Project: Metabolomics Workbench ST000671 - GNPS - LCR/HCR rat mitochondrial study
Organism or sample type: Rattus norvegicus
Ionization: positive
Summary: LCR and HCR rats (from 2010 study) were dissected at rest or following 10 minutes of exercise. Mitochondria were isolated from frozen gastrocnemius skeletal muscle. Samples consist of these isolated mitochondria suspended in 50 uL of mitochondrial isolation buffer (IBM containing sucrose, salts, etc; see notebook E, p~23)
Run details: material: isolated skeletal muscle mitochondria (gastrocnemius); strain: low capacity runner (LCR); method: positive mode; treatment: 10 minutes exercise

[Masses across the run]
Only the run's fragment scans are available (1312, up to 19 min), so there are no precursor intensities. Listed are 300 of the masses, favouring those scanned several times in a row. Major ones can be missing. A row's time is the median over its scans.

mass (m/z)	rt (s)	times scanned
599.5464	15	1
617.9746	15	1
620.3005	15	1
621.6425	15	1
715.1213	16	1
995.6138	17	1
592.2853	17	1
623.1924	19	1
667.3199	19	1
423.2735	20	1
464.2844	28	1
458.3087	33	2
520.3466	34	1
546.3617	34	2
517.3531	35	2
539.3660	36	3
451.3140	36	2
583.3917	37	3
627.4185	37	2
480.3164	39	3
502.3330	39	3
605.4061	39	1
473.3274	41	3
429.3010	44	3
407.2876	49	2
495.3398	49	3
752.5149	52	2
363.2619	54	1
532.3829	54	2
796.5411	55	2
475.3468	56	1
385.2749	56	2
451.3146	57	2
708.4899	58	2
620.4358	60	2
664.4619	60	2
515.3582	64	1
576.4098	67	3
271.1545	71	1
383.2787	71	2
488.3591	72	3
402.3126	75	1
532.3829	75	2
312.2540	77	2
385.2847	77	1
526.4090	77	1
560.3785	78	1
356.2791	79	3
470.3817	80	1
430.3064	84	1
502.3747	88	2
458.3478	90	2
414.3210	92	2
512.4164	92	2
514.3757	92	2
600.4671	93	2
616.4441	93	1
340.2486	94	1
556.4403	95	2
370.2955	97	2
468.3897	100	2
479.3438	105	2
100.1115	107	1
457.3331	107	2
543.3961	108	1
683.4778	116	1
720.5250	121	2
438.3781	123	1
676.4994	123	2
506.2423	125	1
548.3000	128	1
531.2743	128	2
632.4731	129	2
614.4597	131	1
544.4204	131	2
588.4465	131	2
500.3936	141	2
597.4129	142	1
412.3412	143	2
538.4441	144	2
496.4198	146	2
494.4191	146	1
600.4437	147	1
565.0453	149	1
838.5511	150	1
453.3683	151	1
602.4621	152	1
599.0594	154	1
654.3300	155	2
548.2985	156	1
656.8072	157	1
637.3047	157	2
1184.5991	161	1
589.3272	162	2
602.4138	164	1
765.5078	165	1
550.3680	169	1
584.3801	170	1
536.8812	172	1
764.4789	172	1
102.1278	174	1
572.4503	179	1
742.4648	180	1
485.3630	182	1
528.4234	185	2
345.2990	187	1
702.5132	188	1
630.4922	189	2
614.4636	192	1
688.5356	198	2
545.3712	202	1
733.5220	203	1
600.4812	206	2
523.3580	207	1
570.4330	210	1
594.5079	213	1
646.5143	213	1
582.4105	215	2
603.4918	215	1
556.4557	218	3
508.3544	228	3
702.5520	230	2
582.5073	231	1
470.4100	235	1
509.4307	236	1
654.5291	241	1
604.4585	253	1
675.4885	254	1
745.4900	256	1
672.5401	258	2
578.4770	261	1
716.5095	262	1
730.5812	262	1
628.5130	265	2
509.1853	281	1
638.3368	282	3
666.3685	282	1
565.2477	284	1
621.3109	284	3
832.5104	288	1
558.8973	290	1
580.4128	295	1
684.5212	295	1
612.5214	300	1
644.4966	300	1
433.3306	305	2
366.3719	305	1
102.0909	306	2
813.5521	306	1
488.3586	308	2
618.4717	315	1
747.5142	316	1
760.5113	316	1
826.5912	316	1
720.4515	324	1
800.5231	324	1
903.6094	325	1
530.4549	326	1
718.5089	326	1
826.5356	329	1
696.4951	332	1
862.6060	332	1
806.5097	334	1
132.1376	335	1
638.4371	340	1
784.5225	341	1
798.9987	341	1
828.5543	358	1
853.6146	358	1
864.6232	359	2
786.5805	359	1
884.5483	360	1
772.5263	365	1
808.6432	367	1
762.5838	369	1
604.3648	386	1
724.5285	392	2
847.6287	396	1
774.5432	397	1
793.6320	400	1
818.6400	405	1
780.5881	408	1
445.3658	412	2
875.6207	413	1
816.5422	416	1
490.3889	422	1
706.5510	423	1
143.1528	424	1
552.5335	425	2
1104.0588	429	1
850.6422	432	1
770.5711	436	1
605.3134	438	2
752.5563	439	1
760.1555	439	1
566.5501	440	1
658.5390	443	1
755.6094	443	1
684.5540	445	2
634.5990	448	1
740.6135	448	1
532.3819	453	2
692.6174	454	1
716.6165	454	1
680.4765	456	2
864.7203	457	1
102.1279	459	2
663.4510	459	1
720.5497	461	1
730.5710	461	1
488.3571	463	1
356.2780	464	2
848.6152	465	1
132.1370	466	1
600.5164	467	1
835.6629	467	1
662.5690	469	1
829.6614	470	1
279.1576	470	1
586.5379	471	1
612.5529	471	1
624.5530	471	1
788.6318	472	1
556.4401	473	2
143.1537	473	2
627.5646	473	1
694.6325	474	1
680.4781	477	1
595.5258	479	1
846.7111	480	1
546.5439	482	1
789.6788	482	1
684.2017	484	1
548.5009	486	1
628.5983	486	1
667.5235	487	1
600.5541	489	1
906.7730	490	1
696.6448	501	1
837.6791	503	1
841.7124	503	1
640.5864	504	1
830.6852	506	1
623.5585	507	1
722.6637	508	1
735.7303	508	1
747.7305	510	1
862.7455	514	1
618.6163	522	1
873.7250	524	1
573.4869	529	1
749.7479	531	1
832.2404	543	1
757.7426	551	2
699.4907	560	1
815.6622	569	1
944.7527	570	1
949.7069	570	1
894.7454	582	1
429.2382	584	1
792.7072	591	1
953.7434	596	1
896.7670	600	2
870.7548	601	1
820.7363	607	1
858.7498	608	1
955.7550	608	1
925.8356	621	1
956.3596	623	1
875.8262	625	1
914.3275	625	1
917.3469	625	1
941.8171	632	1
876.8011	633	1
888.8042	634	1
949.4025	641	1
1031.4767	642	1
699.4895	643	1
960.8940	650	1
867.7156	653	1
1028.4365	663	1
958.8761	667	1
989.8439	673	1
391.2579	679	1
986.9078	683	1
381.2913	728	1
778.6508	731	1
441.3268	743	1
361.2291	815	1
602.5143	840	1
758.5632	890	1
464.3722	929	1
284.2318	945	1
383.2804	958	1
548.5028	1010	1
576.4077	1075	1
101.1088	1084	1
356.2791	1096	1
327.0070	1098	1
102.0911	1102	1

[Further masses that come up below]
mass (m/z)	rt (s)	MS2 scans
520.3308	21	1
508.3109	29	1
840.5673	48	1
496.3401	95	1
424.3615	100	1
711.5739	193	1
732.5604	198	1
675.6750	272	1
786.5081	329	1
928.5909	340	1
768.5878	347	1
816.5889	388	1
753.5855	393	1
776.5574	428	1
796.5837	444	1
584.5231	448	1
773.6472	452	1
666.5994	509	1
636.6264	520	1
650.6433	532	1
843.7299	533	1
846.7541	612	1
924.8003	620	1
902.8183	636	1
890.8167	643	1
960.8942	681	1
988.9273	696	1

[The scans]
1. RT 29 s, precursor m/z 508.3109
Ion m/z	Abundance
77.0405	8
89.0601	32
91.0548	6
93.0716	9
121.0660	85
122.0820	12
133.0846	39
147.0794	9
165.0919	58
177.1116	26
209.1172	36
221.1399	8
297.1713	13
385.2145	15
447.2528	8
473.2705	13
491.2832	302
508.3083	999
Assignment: [M+NH4]+ of C24H42O10; best candidate, uncertain: OCCOCCOCCOCCOCCOCCOCCOCCOCCOc1ccccc1.
Candidates for C24H42O10 [M+NH4]+, with the chance of each: OCCOCCOCCOCCOCCOCCOCCOCCOCCOc1ccccc1, p=0.68; none of these, p=0.32
Peak formulas, by exact mass: 89.0601 C4H9O2+; 121.0660 C8H9O+; 165.0919 C10H13O2+; 177.1116 C8H17O4+; 209.1172 C12H17O3+; 491.2832 C24H43O10+; 508.3083 precursor

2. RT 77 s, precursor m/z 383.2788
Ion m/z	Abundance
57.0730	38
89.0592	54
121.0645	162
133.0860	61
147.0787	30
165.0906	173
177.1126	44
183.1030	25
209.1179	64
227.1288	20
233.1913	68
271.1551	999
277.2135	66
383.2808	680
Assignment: Likely Triton X-45(n=4), CC(C)(C)CC(C)(C)c1ccc(OCCOCCOCCOCCO)cc1 (C22H38O5, [M+H]+). Class: Benzene and substituted derivatives.
Candidates for C22H38O5 [M+H]+, with the chance of each: Triton X-45(n=4), CC(C)(C)CC(C)(C)c1ccc(OCCOCCOCCOCCO)cc1, p=0.73; none of these, p=0.27
Peak formulas, by exact mass: 121.0645 C8H9O+; 165.0906 C10H13O2+; 209.1179 C12H17O3+; 233.1913 C16H25O+; 271.1551 C14H23O5+; 383.2808 precursor

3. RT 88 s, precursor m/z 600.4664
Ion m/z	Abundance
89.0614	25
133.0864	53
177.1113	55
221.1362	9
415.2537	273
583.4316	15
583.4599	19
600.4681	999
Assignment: Tentatively Polidocanol, CCCCCCCCCCCCOCCOCCOCCOCCOCCOCCOCCOCCOCCO or a related isomer (C30H62O10, [M+NH4]+). Class: Organooxygen compounds.
Peak formulas, by exact mass: 133.0864 C6H13O3+; 177.1113 C8H17O4+; 415.2537 C18H39O10+; 600.4681 precursor

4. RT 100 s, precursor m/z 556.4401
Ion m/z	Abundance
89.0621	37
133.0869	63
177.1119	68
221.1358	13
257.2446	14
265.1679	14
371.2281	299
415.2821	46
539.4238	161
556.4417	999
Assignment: [M+NH4]+ of C28H58O9; probably Octaethylene glycol monododecyl ether, CCCCCCCCCCCCOCCOCCOCCOCCOCCOCCOCCOCCO or a near isomer. Class: Organooxygen compounds.
Peak formulas, by exact mass: 133.0869 C6H13O3+; 177.1119 C8H17O4+; 371.2281 C16H35O9+; 556.4417 precursor

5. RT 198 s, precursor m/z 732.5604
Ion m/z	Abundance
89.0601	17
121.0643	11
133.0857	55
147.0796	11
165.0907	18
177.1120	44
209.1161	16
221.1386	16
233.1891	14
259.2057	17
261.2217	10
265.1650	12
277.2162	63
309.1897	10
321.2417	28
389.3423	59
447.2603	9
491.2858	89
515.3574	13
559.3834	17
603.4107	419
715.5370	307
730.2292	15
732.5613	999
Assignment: [M+NH4]+ of C40H74O10; best candidate, uncertain: CC(C)(C)CC(C)(C)c1ccc(OCCOCCOCCOCCOCCOCCOCCOCCOCCO)c(C(C)(C)CC(C)(C)C)c1. Class: Benzene and substituted derivatives.
Candidates for C40H74O10 [M+NH4]+, with the chance of each: CC(C)(C)CC(C)(C)c1ccc(OCCOCCOCCOCCOCCOCCOCCOCCOCCO)c(C(C)(C)CC(C)(C)C)c1, p=0.68; none of these, p=0.32
Peak formulas, by exact mass: 165.0907 C10H13O2+; 259.2057 C18H27O+; 277.2162 C18H29O2+; 321.2417 C20H33O3+; 389.3423 C26H45O2+; 491.2858 C24H43O10+; 559.3834 C30H55O9+; 603.4107 C32H59O10+; 715.5370 C40H75O10+; 732.5613 precursor

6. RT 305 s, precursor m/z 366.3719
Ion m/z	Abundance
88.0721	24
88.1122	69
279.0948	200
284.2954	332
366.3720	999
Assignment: Tentatively N-cyclohexyloctadecanamide, CCCCCCCCCCCCCCCCCC(=O)NC1CCCCC1 or a related isomer (C24H47NO, [M+H]+).
Peak formulas, by exact mass: 88.1122 C5H14N+; 284.2954 C18H38NO+; 366.3720 precursor

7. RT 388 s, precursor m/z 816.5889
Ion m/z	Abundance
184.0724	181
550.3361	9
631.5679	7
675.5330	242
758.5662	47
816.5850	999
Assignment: Lipid: PC O-40:8 (C48H82NO7P, [M+H]+). Only the total of carbons and double bonds is known.
Peak formulas, by exact mass: 184.0724 C5H15NO4P+; 758.5662 C46H79O6P+•; 816.5850 precursor

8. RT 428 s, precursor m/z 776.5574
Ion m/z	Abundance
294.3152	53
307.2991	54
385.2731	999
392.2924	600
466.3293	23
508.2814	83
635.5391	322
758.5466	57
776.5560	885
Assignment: A weak lead: PE O-40:7, C45H78NO7P, [M+H]+.
Peak formulas, by exact mass: 294.3152 C20H40N+; 307.2991 C21H39O+; 508.2814 C27H43NO6P+; 758.5466 C45H77NO6P+; 776.5560 precursor

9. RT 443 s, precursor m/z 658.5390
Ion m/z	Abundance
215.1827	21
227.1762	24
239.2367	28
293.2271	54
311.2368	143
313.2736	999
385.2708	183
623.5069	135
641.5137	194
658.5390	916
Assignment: Level 3: DG 16:0_22:6 | C41H68O5 | [M+NH4]+. Double-bond positions are not determined.
Peak formulas, by exact mass: 293.2271 C22H29+; 311.2368 C22H31O+; 313.2736 C19H37O3+; 623.5069 C41H67O4+; 641.5137 C41H69O5+; 658.5390 precursor

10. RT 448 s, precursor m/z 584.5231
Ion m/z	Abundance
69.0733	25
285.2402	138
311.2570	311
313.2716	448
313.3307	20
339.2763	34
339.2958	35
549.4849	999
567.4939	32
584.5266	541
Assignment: DG 16:0_16:1, C35H66O5, [M+NH4]+; diacylglycerol by its class-specific fragments.
Peak formulas, by exact mass: 311.2570 C19H35O3+; 549.4849 C35H65O4+; 584.5266 precursor

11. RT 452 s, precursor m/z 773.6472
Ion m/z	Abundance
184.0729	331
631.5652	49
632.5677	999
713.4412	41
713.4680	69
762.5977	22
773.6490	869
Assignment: Lipid SM 39:1;O2 (C44H89N2O6P, [M+H]+); chains and positions are not fixed.
Peak formulas, by exact mass: 184.0729 C5H15NO4P+; 773.6490 precursor

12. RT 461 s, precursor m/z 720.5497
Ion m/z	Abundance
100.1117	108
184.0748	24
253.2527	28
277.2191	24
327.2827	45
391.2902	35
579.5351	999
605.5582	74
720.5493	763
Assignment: Level 3: PE 34:0 | C39H78NO8P | [M+H]+. Sum composition; the individual chains are not resolved.
Peak formulas, by exact mass: 100.1117 C6H14N+; 579.5351 C37H71O4+; 720.5493 precursor

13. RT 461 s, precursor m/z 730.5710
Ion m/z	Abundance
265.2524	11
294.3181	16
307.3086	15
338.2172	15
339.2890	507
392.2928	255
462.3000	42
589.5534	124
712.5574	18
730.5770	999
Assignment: A weak lead: PE O-36:2, C41H80NO7P, [M+H]+.
Peak formulas, by exact mass: 339.2890 C21H39O3+; 462.3000 C23H45NO6P+; 589.5534 C39H73O3+; 730.5770 precursor

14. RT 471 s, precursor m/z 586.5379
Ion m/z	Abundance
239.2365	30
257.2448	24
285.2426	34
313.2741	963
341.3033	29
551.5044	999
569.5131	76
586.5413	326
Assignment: [M+NH4]+ of DG 16:0_16:0, C35H68O5 (rule-based lipid annotation).
Peak formulas, by exact mass: 313.2741 C19H37O3+; 551.5044 C35H67O4+; 569.5131 C35H69O5+; 586.5413 precursor

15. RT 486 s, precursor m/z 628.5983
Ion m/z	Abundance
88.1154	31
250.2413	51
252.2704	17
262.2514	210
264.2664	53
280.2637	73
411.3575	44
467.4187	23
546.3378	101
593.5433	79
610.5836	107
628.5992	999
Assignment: A weak lead: Cer 42:3;O2, C42H79NO3, [M+H-H2O]+.

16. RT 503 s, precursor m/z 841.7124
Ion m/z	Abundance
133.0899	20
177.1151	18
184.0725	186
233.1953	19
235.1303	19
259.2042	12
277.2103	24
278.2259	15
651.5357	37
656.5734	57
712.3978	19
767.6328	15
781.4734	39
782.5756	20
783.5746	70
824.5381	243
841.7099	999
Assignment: sphingomyelin; SM 44:2;O2; C49H97N2O6P; [M+H]+.
Peak formulas, by exact mass: 184.0725 C5H15NO4P+; 259.2042 C18H27O+; 656.5734 C39H79NO4P+; 767.6328 C46H88O6P+; 841.7099 precursor

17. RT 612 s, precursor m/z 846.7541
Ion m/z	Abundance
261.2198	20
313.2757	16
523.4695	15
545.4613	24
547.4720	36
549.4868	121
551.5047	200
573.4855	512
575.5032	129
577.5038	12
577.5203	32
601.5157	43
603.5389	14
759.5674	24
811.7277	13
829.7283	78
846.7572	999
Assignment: [M+NH4]+ of TG 50:3, C53H96O6 (rule-based lipid annotation). Only the total of carbons and double bonds is known.
Peak formulas, by exact mass: 547.4720 C35H63O4+; 549.4868 C35H65O4+; 551.5047 C35H67O4+; 573.4855 C37H65O4+; 575.5032 C37H67O4+; 577.5203 C37H69O4+; 601.5157 C39H69O4+; 829.7283 C53H97O6+; 846.7572 precursor

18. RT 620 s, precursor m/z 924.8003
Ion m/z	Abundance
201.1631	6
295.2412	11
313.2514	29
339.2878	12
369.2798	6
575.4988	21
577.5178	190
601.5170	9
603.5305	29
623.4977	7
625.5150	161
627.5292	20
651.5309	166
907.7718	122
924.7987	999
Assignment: triacylglycerol; TG 56:6; C59H102O6; [M+NH4]+. Sum composition; the individual chains are not resolved.
Peak formulas, by exact mass: 295.2412 C22H31+; 313.2514 C22H33O+; 339.2878 C21H39O3+; 577.5178 C37H69O4+; 601.5170 C39H69O4+; 625.5150 C41H69O4+; 651.5309 C43H71O4+; 907.7718 C59H103O6+; 924.7987 precursor

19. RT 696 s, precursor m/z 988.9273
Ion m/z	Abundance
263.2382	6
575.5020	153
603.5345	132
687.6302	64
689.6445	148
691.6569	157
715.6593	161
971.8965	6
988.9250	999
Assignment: [M+NH4]+ of TG 60:2, C63H118O6 (rule-based lipid annotation). Sum composition; the individual chains are not resolved.
Peak formulas, by exact mass: 575.5020 C37H67O4+; 603.5345 C39H71O4+; 687.6302 C45H83O4+; 689.6445 C45H85O4+; 691.6569 C45H87O4+; 715.6593 C47H87O4+; 988.9250 precursor

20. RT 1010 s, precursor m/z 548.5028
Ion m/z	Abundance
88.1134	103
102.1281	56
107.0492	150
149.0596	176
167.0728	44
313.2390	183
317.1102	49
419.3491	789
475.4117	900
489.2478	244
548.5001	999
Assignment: [M+NH4]+ of C35H62O3; probably Irganox 1076, CCCCCCCCCCCCCCCCCCOC(=O)CCc1cc(C(C)(C)C)c(O)c(C(C)(C)C)c1 or a near isomer. Class: Fatty Acyls.
Candidates for C35H62O3 [M+NH4]+, with the chance of each: Irganox 1076, CCCCCCCCCCCCCCCCCCOC(=O)CCc1cc(C(C)(C)C)c(O)c(C(C)(C)C)c1, p=0.37; octadecyl 3-(2,3-ditert-butyl-4-hydroxyphenyl)propanoate, CCCCCCCCCCCCCCCCCCOC(=O)CCc1ccc(O)c(C(C)(C)C)c1C(C)(C)C, p=0.03; none of these, p=0.60
Peak formulas, by exact mass: 107.0492 C7H7O+; 149.0596 C9H9O2+; 475.4117 C31H55O3+; 548.5001 precursor

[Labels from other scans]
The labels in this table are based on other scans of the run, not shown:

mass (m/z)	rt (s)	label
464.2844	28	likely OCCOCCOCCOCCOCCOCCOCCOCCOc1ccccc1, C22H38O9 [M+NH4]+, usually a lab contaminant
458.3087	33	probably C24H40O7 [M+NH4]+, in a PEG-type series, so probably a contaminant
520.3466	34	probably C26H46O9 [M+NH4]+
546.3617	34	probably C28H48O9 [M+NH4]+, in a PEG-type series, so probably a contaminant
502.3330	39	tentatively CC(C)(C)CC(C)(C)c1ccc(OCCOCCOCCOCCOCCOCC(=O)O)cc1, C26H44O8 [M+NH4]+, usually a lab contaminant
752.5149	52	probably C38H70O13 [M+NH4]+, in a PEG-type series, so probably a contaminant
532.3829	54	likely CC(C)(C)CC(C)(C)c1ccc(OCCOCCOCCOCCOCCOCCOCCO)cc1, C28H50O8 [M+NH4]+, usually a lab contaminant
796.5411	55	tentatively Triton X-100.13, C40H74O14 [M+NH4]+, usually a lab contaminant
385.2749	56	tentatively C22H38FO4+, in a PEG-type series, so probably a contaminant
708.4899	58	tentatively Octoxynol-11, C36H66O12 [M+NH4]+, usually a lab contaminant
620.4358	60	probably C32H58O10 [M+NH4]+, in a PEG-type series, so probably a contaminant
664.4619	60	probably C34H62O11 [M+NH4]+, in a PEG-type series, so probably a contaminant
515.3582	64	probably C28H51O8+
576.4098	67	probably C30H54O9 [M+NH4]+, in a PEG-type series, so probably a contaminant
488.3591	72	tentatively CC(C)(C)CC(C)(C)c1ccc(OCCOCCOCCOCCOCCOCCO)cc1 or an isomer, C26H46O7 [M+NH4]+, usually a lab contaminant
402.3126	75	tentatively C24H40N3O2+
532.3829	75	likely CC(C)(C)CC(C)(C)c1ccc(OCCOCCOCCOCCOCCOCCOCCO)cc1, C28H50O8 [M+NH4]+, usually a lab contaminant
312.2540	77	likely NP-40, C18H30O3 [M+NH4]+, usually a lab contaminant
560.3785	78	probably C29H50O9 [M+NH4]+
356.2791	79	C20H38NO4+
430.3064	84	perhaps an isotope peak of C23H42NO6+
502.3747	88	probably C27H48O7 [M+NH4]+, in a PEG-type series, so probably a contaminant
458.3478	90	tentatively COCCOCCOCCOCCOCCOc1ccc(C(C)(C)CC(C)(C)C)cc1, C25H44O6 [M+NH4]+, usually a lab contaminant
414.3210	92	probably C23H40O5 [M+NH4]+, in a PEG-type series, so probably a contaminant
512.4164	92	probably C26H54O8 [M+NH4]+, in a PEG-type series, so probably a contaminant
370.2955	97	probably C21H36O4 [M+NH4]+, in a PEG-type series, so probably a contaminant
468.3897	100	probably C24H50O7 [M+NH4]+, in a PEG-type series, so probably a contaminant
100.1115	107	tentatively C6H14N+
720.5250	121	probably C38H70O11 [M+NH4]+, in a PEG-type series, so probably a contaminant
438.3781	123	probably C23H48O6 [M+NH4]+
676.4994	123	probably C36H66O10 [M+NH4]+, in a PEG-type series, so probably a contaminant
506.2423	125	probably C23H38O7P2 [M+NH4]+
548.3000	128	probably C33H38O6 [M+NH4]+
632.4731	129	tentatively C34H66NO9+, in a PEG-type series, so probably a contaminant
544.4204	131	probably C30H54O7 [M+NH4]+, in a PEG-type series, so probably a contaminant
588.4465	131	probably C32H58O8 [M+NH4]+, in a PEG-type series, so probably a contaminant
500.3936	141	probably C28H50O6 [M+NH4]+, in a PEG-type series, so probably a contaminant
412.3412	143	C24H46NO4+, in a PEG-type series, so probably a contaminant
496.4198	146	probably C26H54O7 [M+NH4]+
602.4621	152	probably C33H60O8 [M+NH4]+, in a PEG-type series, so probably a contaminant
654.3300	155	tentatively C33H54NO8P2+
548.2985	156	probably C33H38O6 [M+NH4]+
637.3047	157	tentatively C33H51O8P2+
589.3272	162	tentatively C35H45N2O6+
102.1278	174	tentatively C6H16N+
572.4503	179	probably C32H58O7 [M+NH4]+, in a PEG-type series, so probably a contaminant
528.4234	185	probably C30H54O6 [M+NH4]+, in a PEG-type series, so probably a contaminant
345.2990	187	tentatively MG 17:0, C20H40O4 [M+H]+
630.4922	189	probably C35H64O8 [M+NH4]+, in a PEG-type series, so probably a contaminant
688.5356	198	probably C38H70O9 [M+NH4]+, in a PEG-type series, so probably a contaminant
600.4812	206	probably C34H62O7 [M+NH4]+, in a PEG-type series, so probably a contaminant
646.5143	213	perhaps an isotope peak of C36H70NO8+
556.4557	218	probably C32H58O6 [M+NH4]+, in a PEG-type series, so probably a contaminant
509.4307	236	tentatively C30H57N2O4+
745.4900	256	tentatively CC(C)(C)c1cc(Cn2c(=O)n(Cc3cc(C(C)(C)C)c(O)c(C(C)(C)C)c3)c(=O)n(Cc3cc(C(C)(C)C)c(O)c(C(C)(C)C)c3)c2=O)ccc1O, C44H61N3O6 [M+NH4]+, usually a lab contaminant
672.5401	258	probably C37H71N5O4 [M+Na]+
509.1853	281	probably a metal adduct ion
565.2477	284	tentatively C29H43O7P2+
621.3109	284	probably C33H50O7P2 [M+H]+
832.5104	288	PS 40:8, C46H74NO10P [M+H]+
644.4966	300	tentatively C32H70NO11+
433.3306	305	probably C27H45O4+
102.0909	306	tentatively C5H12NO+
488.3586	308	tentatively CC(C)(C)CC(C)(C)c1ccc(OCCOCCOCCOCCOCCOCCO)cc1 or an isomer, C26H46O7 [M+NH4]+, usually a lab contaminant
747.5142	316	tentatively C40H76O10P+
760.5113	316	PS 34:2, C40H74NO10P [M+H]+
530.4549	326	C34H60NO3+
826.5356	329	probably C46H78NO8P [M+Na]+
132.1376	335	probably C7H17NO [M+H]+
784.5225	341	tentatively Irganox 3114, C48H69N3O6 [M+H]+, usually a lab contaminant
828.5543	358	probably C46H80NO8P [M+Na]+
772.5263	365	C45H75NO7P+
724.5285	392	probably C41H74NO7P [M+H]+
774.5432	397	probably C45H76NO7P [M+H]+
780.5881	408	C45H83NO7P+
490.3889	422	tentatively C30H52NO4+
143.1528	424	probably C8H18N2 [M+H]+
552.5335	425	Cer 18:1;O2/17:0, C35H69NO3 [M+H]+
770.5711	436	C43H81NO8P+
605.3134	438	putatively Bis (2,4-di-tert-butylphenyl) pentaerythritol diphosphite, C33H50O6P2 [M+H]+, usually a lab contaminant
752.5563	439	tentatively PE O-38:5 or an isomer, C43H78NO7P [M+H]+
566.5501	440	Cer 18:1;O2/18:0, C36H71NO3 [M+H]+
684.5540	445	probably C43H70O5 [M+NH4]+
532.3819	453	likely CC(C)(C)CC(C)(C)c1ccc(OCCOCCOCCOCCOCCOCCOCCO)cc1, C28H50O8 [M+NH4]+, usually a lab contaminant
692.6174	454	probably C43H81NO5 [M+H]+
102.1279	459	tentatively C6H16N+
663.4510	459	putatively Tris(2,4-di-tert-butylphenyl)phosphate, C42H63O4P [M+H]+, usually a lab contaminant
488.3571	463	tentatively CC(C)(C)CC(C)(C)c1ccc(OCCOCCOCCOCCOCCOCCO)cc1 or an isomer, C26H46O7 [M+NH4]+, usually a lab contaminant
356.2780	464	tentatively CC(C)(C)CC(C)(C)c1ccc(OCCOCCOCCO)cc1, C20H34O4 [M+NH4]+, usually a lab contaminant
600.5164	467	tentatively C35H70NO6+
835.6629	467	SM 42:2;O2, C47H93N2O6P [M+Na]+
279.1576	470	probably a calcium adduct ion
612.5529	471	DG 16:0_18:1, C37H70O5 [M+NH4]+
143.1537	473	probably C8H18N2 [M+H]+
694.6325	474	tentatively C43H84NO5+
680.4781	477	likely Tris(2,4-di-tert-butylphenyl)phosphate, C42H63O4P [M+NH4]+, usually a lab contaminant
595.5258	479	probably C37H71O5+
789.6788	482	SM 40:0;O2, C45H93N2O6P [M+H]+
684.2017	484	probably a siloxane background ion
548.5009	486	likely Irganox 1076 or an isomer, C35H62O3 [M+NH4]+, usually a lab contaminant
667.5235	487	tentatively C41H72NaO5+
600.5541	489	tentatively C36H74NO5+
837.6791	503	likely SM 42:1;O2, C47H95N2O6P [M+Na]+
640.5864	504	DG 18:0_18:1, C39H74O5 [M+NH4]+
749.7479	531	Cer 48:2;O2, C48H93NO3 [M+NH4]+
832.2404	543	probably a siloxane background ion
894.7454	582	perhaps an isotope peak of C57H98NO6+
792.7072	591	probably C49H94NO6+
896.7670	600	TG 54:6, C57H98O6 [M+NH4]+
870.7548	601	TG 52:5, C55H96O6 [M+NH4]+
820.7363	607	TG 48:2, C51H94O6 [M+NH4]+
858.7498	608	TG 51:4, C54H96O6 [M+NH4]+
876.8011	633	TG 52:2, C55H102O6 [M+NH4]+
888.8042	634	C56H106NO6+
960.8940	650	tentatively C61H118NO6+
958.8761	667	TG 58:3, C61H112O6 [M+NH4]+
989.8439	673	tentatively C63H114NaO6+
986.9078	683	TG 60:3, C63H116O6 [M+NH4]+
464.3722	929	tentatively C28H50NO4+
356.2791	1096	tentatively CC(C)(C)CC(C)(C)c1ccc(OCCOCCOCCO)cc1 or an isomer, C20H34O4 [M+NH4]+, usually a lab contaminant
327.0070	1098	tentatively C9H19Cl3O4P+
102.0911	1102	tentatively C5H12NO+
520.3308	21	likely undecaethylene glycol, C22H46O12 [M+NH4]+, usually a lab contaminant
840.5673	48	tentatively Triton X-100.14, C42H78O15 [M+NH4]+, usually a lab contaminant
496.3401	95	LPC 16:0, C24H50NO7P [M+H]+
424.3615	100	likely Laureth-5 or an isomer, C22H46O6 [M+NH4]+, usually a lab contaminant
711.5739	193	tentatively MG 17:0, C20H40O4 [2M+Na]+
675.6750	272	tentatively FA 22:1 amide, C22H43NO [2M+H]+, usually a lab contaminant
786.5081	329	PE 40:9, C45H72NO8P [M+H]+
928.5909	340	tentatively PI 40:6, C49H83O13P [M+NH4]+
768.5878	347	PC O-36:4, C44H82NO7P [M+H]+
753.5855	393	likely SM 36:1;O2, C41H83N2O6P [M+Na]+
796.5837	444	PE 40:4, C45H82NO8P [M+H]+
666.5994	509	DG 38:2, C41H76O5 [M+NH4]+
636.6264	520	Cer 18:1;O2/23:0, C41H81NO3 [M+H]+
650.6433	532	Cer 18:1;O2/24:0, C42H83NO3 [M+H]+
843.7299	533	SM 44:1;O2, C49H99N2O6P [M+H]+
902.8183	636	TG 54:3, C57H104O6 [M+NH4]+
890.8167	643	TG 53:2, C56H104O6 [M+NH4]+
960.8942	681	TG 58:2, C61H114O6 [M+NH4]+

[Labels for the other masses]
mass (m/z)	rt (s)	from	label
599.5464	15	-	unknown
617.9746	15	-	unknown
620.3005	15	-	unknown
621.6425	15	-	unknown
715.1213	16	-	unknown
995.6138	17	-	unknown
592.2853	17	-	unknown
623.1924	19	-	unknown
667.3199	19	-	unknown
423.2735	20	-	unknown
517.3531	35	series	probably an ethoxylated polymer, one of a series with steps of C2H4O
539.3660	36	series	probably an ethoxylated polymer, one of a series with steps of C2H4O
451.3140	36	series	probably an ethoxylated polymer, one of a series with steps of C2H4O
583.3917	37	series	probably an ethoxylated polymer, one of a series with steps of C2H4O
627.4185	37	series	probably an ethoxylated polymer, one of a series with steps of C2H4O
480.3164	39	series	probably an ethoxylated polymer, one of a series with steps of C2H4O
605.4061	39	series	probably an ethoxylated polymer, one of a series with steps of C2H4O
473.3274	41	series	probably an ethoxylated polymer, one of a series with steps of C2H4O
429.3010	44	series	probably an ethoxylated polymer, one of a series with steps of C2H4O
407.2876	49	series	probably an ethoxylated polymer, one of a series with steps of C2H4O
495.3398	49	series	probably an ethoxylated polymer, one of a series with steps of C2H4O
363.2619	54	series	probably an ethoxylated polymer, one of a series with steps of C2H4O
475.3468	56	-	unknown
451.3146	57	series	probably an ethoxylated polymer, one of a series with steps of C2H4O
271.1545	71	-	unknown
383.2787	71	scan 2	likely Triton X-45(n=4), C22H38O5 [M+H]+, usually a lab contaminant
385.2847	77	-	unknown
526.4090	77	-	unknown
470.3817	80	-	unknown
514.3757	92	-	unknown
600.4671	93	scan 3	tentatively Polidocanol or an isomer, C30H62O10 [M+NH4]+, usually a lab contaminant
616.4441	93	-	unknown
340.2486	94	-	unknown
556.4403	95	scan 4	likely Octaethylene glycol monododecyl ether or an isomer, C28H58O9 [M+NH4]+, usually a lab contaminant
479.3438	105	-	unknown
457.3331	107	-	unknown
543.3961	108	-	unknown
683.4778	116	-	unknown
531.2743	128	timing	probably [M+H]+ of the molecule that gives 548.3000 (C33H38O6)
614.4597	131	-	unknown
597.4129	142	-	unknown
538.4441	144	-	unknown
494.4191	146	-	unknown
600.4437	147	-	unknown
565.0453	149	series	probably an ethoxylated polymer, one of a series with steps of C2H4O
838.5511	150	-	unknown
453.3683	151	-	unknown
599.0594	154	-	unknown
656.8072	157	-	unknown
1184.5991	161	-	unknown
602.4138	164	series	probably an ethoxylated polymer, one of a series with steps of C2H4O
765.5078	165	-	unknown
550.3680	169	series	probably an ethoxylated polymer, one of a series with steps of C2H4O
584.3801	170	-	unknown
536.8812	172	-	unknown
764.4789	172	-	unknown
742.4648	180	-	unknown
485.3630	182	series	probably an ethoxylated polymer, one of a series with steps of C2H4O
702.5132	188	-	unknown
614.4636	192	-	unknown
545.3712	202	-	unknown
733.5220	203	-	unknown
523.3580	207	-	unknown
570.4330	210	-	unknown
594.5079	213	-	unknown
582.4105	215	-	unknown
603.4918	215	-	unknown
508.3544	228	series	probably an ethoxylated polymer, one of a series with steps of C2H4O
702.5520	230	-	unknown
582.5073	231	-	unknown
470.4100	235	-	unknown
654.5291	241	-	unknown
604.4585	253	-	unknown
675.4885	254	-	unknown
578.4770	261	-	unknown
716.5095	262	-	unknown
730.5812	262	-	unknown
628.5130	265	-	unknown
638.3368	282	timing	probably [M+NH4]+ of the molecule that gives 621.3109 (C33H50O7P2)
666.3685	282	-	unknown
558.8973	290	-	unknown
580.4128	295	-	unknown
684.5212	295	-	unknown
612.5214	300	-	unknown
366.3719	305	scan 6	tentatively N-cyclohexyloctadecanamide or an isomer, C24H47NO [M+H]+, usually a lab contaminant
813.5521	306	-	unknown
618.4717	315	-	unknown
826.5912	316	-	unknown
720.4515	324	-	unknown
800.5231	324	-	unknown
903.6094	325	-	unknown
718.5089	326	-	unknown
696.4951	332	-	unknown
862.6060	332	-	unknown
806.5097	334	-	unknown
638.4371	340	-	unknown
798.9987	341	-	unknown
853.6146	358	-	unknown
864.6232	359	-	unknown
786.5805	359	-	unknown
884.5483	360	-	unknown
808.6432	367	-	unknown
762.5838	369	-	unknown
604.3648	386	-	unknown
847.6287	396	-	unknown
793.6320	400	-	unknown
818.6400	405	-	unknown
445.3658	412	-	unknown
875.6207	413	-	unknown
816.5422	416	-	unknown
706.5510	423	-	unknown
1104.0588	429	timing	probably [2M+H]+ of the molecule that gives 552.5335 (Cer 18:1;O2/17:0)
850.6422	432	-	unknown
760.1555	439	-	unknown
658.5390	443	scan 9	DG 16:0_22:6, C41H68O5 [M+NH4]+
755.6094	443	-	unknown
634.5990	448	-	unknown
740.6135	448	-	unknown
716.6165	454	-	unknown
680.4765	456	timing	probably [M+NH4]+ of the molecule that gives 663.4510 (putatively Tris(2,4-di-tert-butylphenyl)phosphate), usually a lab contaminant
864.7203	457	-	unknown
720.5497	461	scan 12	PE 34:0, C39H78NO8P [M+H]+
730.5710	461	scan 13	tentatively PE O-36:2, C41H80NO7P [M+H]+
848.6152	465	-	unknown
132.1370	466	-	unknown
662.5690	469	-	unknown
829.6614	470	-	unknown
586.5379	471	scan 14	DG 16:0_16:0, C35H68O5 [M+NH4]+
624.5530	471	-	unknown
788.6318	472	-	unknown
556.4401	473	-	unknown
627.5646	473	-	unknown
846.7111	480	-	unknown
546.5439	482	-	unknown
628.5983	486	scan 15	tentatively Cer 42:3;O2, C42H79NO3 [M+H-H2O]+
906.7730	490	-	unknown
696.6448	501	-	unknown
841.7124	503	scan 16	SM 44:2;O2, C49H97N2O6P [M+H]+
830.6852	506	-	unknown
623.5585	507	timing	probably [M+H]+ of the molecule that gives 640.5864 (DG 18:0_18:1)
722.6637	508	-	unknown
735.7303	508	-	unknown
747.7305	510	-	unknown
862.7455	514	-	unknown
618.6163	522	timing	probably [M+H-H2O]+ of the molecule that gives 636.6264 (Cer 18:1;O2/23:0)
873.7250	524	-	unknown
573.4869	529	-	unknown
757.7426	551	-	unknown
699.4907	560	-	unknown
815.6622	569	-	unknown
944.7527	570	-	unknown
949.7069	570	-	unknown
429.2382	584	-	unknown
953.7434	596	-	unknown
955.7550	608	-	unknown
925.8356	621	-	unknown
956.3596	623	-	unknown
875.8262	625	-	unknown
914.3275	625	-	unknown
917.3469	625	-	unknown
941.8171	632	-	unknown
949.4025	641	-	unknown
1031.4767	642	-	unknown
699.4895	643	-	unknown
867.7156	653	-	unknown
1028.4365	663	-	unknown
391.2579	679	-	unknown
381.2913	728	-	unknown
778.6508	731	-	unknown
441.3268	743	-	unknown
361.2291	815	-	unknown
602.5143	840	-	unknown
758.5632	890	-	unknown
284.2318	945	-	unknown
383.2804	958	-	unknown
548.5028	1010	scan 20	likely Irganox 1076 or an isomer, C35H62O3 [M+NH4]+, usually a lab contaminant
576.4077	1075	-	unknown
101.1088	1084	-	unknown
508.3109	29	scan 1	tentatively OCCOCCOCCOCCOCCOCCOCCOCCOCCOc1ccccc1, C24H42O10 [M+NH4]+, usually a lab contaminant
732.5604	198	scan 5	tentatively CC(C)(C)CC(C)(C)c1ccc(OCCOCCOCCOCCOCCOCCOCCOCCOCCO)c(C(C)(C)CC(C)(C)C)c1, C40H74O10 [M+NH4]+, usually a lab contaminant
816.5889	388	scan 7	PC O-40:8, C48H82NO7P [M+H]+
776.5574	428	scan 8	tentatively PE O-40:7, C45H78NO7P [M+H]+
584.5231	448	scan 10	DG 16:0_16:1, C35H66O5 [M+NH4]+
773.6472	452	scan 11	SM 39:1;O2, C44H89N2O6P [M+H]+
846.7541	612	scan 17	TG 50:3, C53H96O6 [M+NH4]+
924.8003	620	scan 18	TG 56:6, C59H102O6 [M+NH4]+
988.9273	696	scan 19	TG 60:2, C63H118O6 [M+NH4]+

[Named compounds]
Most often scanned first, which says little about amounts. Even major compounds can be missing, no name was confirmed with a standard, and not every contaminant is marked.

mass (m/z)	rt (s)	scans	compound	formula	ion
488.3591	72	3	tentatively CC(C)(C)CC(C)(C)c1ccc(OCCOCCOCCOCCOCCOCCO)cc1 or an isomer, usually a lab contaminant	C26H46O7	[M+NH4]+
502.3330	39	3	tentatively CC(C)(C)CC(C)(C)c1ccc(OCCOCCOCCOCCOCCOCC(=O)O)cc1, usually a lab contaminant	C26H44O8	[M+NH4]+
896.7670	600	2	TG 54:6	C57H98O6	[M+NH4]+
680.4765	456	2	putatively Tris(2,4-di-tert-butylphenyl)phosphate, usually a lab contaminant	C42H63O4P	probably [M+NH4]+
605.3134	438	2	putatively Bis (2,4-di-tert-butylphenyl) pentaerythritol diphosphite, usually a lab contaminant	C33H50O6P2	[M+H]+
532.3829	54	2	likely CC(C)(C)CC(C)(C)c1ccc(OCCOCCOCCOCCOCCOCCOCCO)cc1, usually a lab contaminant	C28H50O8	[M+NH4]+
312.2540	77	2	likely NP-40, usually a lab contaminant	C18H30O3	[M+NH4]+
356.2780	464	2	tentatively CC(C)(C)CC(C)(C)c1ccc(OCCOCCOCCO)cc1, usually a lab contaminant	C20H34O4	[M+NH4]+
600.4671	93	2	tentatively Polidocanol or an isomer, usually a lab contaminant	C30H62O10	[M+NH4]+
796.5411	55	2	tentatively Triton X-100.13, usually a lab contaminant	C40H74O14	[M+NH4]+
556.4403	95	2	likely Octaethylene glycol monododecyl ether or an isomer, usually a lab contaminant	C28H58O9	[M+NH4]+
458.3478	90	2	tentatively COCCOCCOCCOCCOCCOc1ccc(C(C)(C)CC(C)(C)C)cc1, usually a lab contaminant	C25H44O6	[M+NH4]+
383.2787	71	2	likely Triton X-45(n=4), usually a lab contaminant	C22H38O5	[M+H]+
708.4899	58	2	tentatively Octoxynol-11, usually a lab contaminant	C36H66O12	[M+NH4]+
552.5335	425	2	Cer 18:1;O2/17:0	C35H69NO3	[M+H]+
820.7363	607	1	TG 48:2	C51H94O6	[M+NH4]+
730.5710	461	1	tentatively PE O-36:2	C41H80NO7P	[M+H]+
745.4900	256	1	tentatively CC(C)(C)c1cc(Cn2c(=O)n(Cc3cc(C(C)(C)C)c(O)c(C(C)(C)C)c3)c(=O)n(Cc3cc(C(C)(C)C)c(O)c(C(C)(C)C)c3)c2=O)ccc1O, usually a lab contaminant	C44H61N3O6	[M+NH4]+
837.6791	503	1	likely SM 42:1;O2	C47H95N2O6P	[M+Na]+
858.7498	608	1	TG 51:4	C54H96O6	[M+NH4]+
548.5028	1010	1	likely Irganox 1076 or an isomer, usually a lab contaminant	C35H62O3	[M+NH4]+
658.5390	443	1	DG 16:0_22:6	C41H68O5	[M+NH4]+
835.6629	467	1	SM 42:2;O2	C47H93N2O6P	[M+Na]+
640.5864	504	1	DG 18:0_18:1	C39H74O5	[M+NH4]+
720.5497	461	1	PE 34:0	C39H78NO8P	[M+H]+
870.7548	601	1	TG 52:5	C55H96O6	[M+NH4]+
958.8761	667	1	TG 58:3	C61H112O6	[M+NH4]+
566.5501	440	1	Cer 18:1;O2/18:0	C36H71NO3	[M+H]+
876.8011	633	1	TG 52:2	C55H102O6	[M+NH4]+
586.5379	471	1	DG 16:0_16:0	C35H68O5	[M+NH4]+
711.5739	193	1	tentatively MG 17:0	C20H40O4	[2M+Na]+
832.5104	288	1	PS 40:8	C46H74NO10P	[M+H]+
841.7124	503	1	SM 44:2;O2	C49H97N2O6P	[M+H]+
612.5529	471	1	DG 16:0_18:1	C37H70O5	[M+NH4]+
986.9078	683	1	TG 60:3	C63H116O6	[M+NH4]+
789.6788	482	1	SM 40:0;O2	C45H93N2O6P	[M+H]+
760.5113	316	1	PS 34:2	C40H74NO10P	[M+H]+
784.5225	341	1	tentatively Irganox 3114, usually a lab contaminant	C48H69N3O6	[M+H]+
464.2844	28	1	likely OCCOCCOCCOCCOCCOCCOCCOCCOc1ccccc1, usually a lab contaminant	C22H38O9	[M+NH4]+
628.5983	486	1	tentatively Cer 42:3;O2	C42H79NO3	[M+H-H2O]+
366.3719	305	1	tentatively N-cyclohexyloctadecanamide or an isomer, usually a lab contaminant	C24H47NO	[M+H]+
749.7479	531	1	Cer 48:2;O2	C48H93NO3	[M+NH4]+
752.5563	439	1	tentatively PE O-38:5 or an isomer	C43H78NO7P	[M+H]+
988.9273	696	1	TG 60:2	C63H118O6	[M+NH4]+
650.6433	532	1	Cer 18:1;O2/24:0	C42H83NO3	[M+H]+
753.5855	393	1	likely SM 36:1;O2	C41H83N2O6P	[M+Na]+
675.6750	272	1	tentatively FA 22:1 amide, usually a lab contaminant	C22H43NO	[2M+H]+
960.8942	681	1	TG 58:2	C61H114O6	[M+NH4]+
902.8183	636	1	TG 54:3	C57H104O6	[M+NH4]+
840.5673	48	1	tentatively Triton X-100.14, usually a lab contaminant	C42H78O15	[M+NH4]+
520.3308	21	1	likely undecaethylene glycol, usually a lab contaminant	C22H46O12	[M+NH4]+
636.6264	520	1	Cer 18:1;O2/23:0	C41H81NO3	[M+H]+
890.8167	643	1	TG 53:2	C56H104O6	[M+NH4]+
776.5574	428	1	tentatively PE O-40:7	C45H78NO7P	[M+H]+
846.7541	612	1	TG 50:3	C53H96O6	[M+NH4]+
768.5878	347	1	PC O-36:4	C44H82NO7P	[M+H]+
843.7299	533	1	SM 44:1;O2	C49H99N2O6P	[M+H]+
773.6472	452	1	SM 39:1;O2	C44H89N2O6P	[M+H]+
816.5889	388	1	PC O-40:8	C48H82NO7P	[M+H]+
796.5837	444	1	PE 40:4	C45H82NO8P	[M+H]+
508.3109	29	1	tentatively OCCOCCOCCOCCOCCOCCOCCOCCOCCOc1ccccc1, usually a lab contaminant	C24H42O10	[M+NH4]+
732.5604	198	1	tentatively CC(C)(C)CC(C)(C)c1ccc(OCCOCCOCCOCCOCCOCCOCCOCCOCCO)c(C(C)(C)CC(C)(C)C)c1, usually a lab contaminant	C40H74O10	[M+NH4]+
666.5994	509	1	DG 38:2	C41H76O5	[M+NH4]+
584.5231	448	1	DG 16:0_16:1	C35H66O5	[M+NH4]+
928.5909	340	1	tentatively PI 40:6	C49H83O13P	[M+NH4]+
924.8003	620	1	TG 56:6	C59H102O6	[M+NH4]+
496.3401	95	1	LPC 16:0	C24H50NO7P	[M+H]+
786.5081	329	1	PE 40:9	C45H72NO8P	[M+H]+
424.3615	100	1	likely Laureth-5 or an isomer, usually a lab contaminant	C22H46O6	[M+NH4]+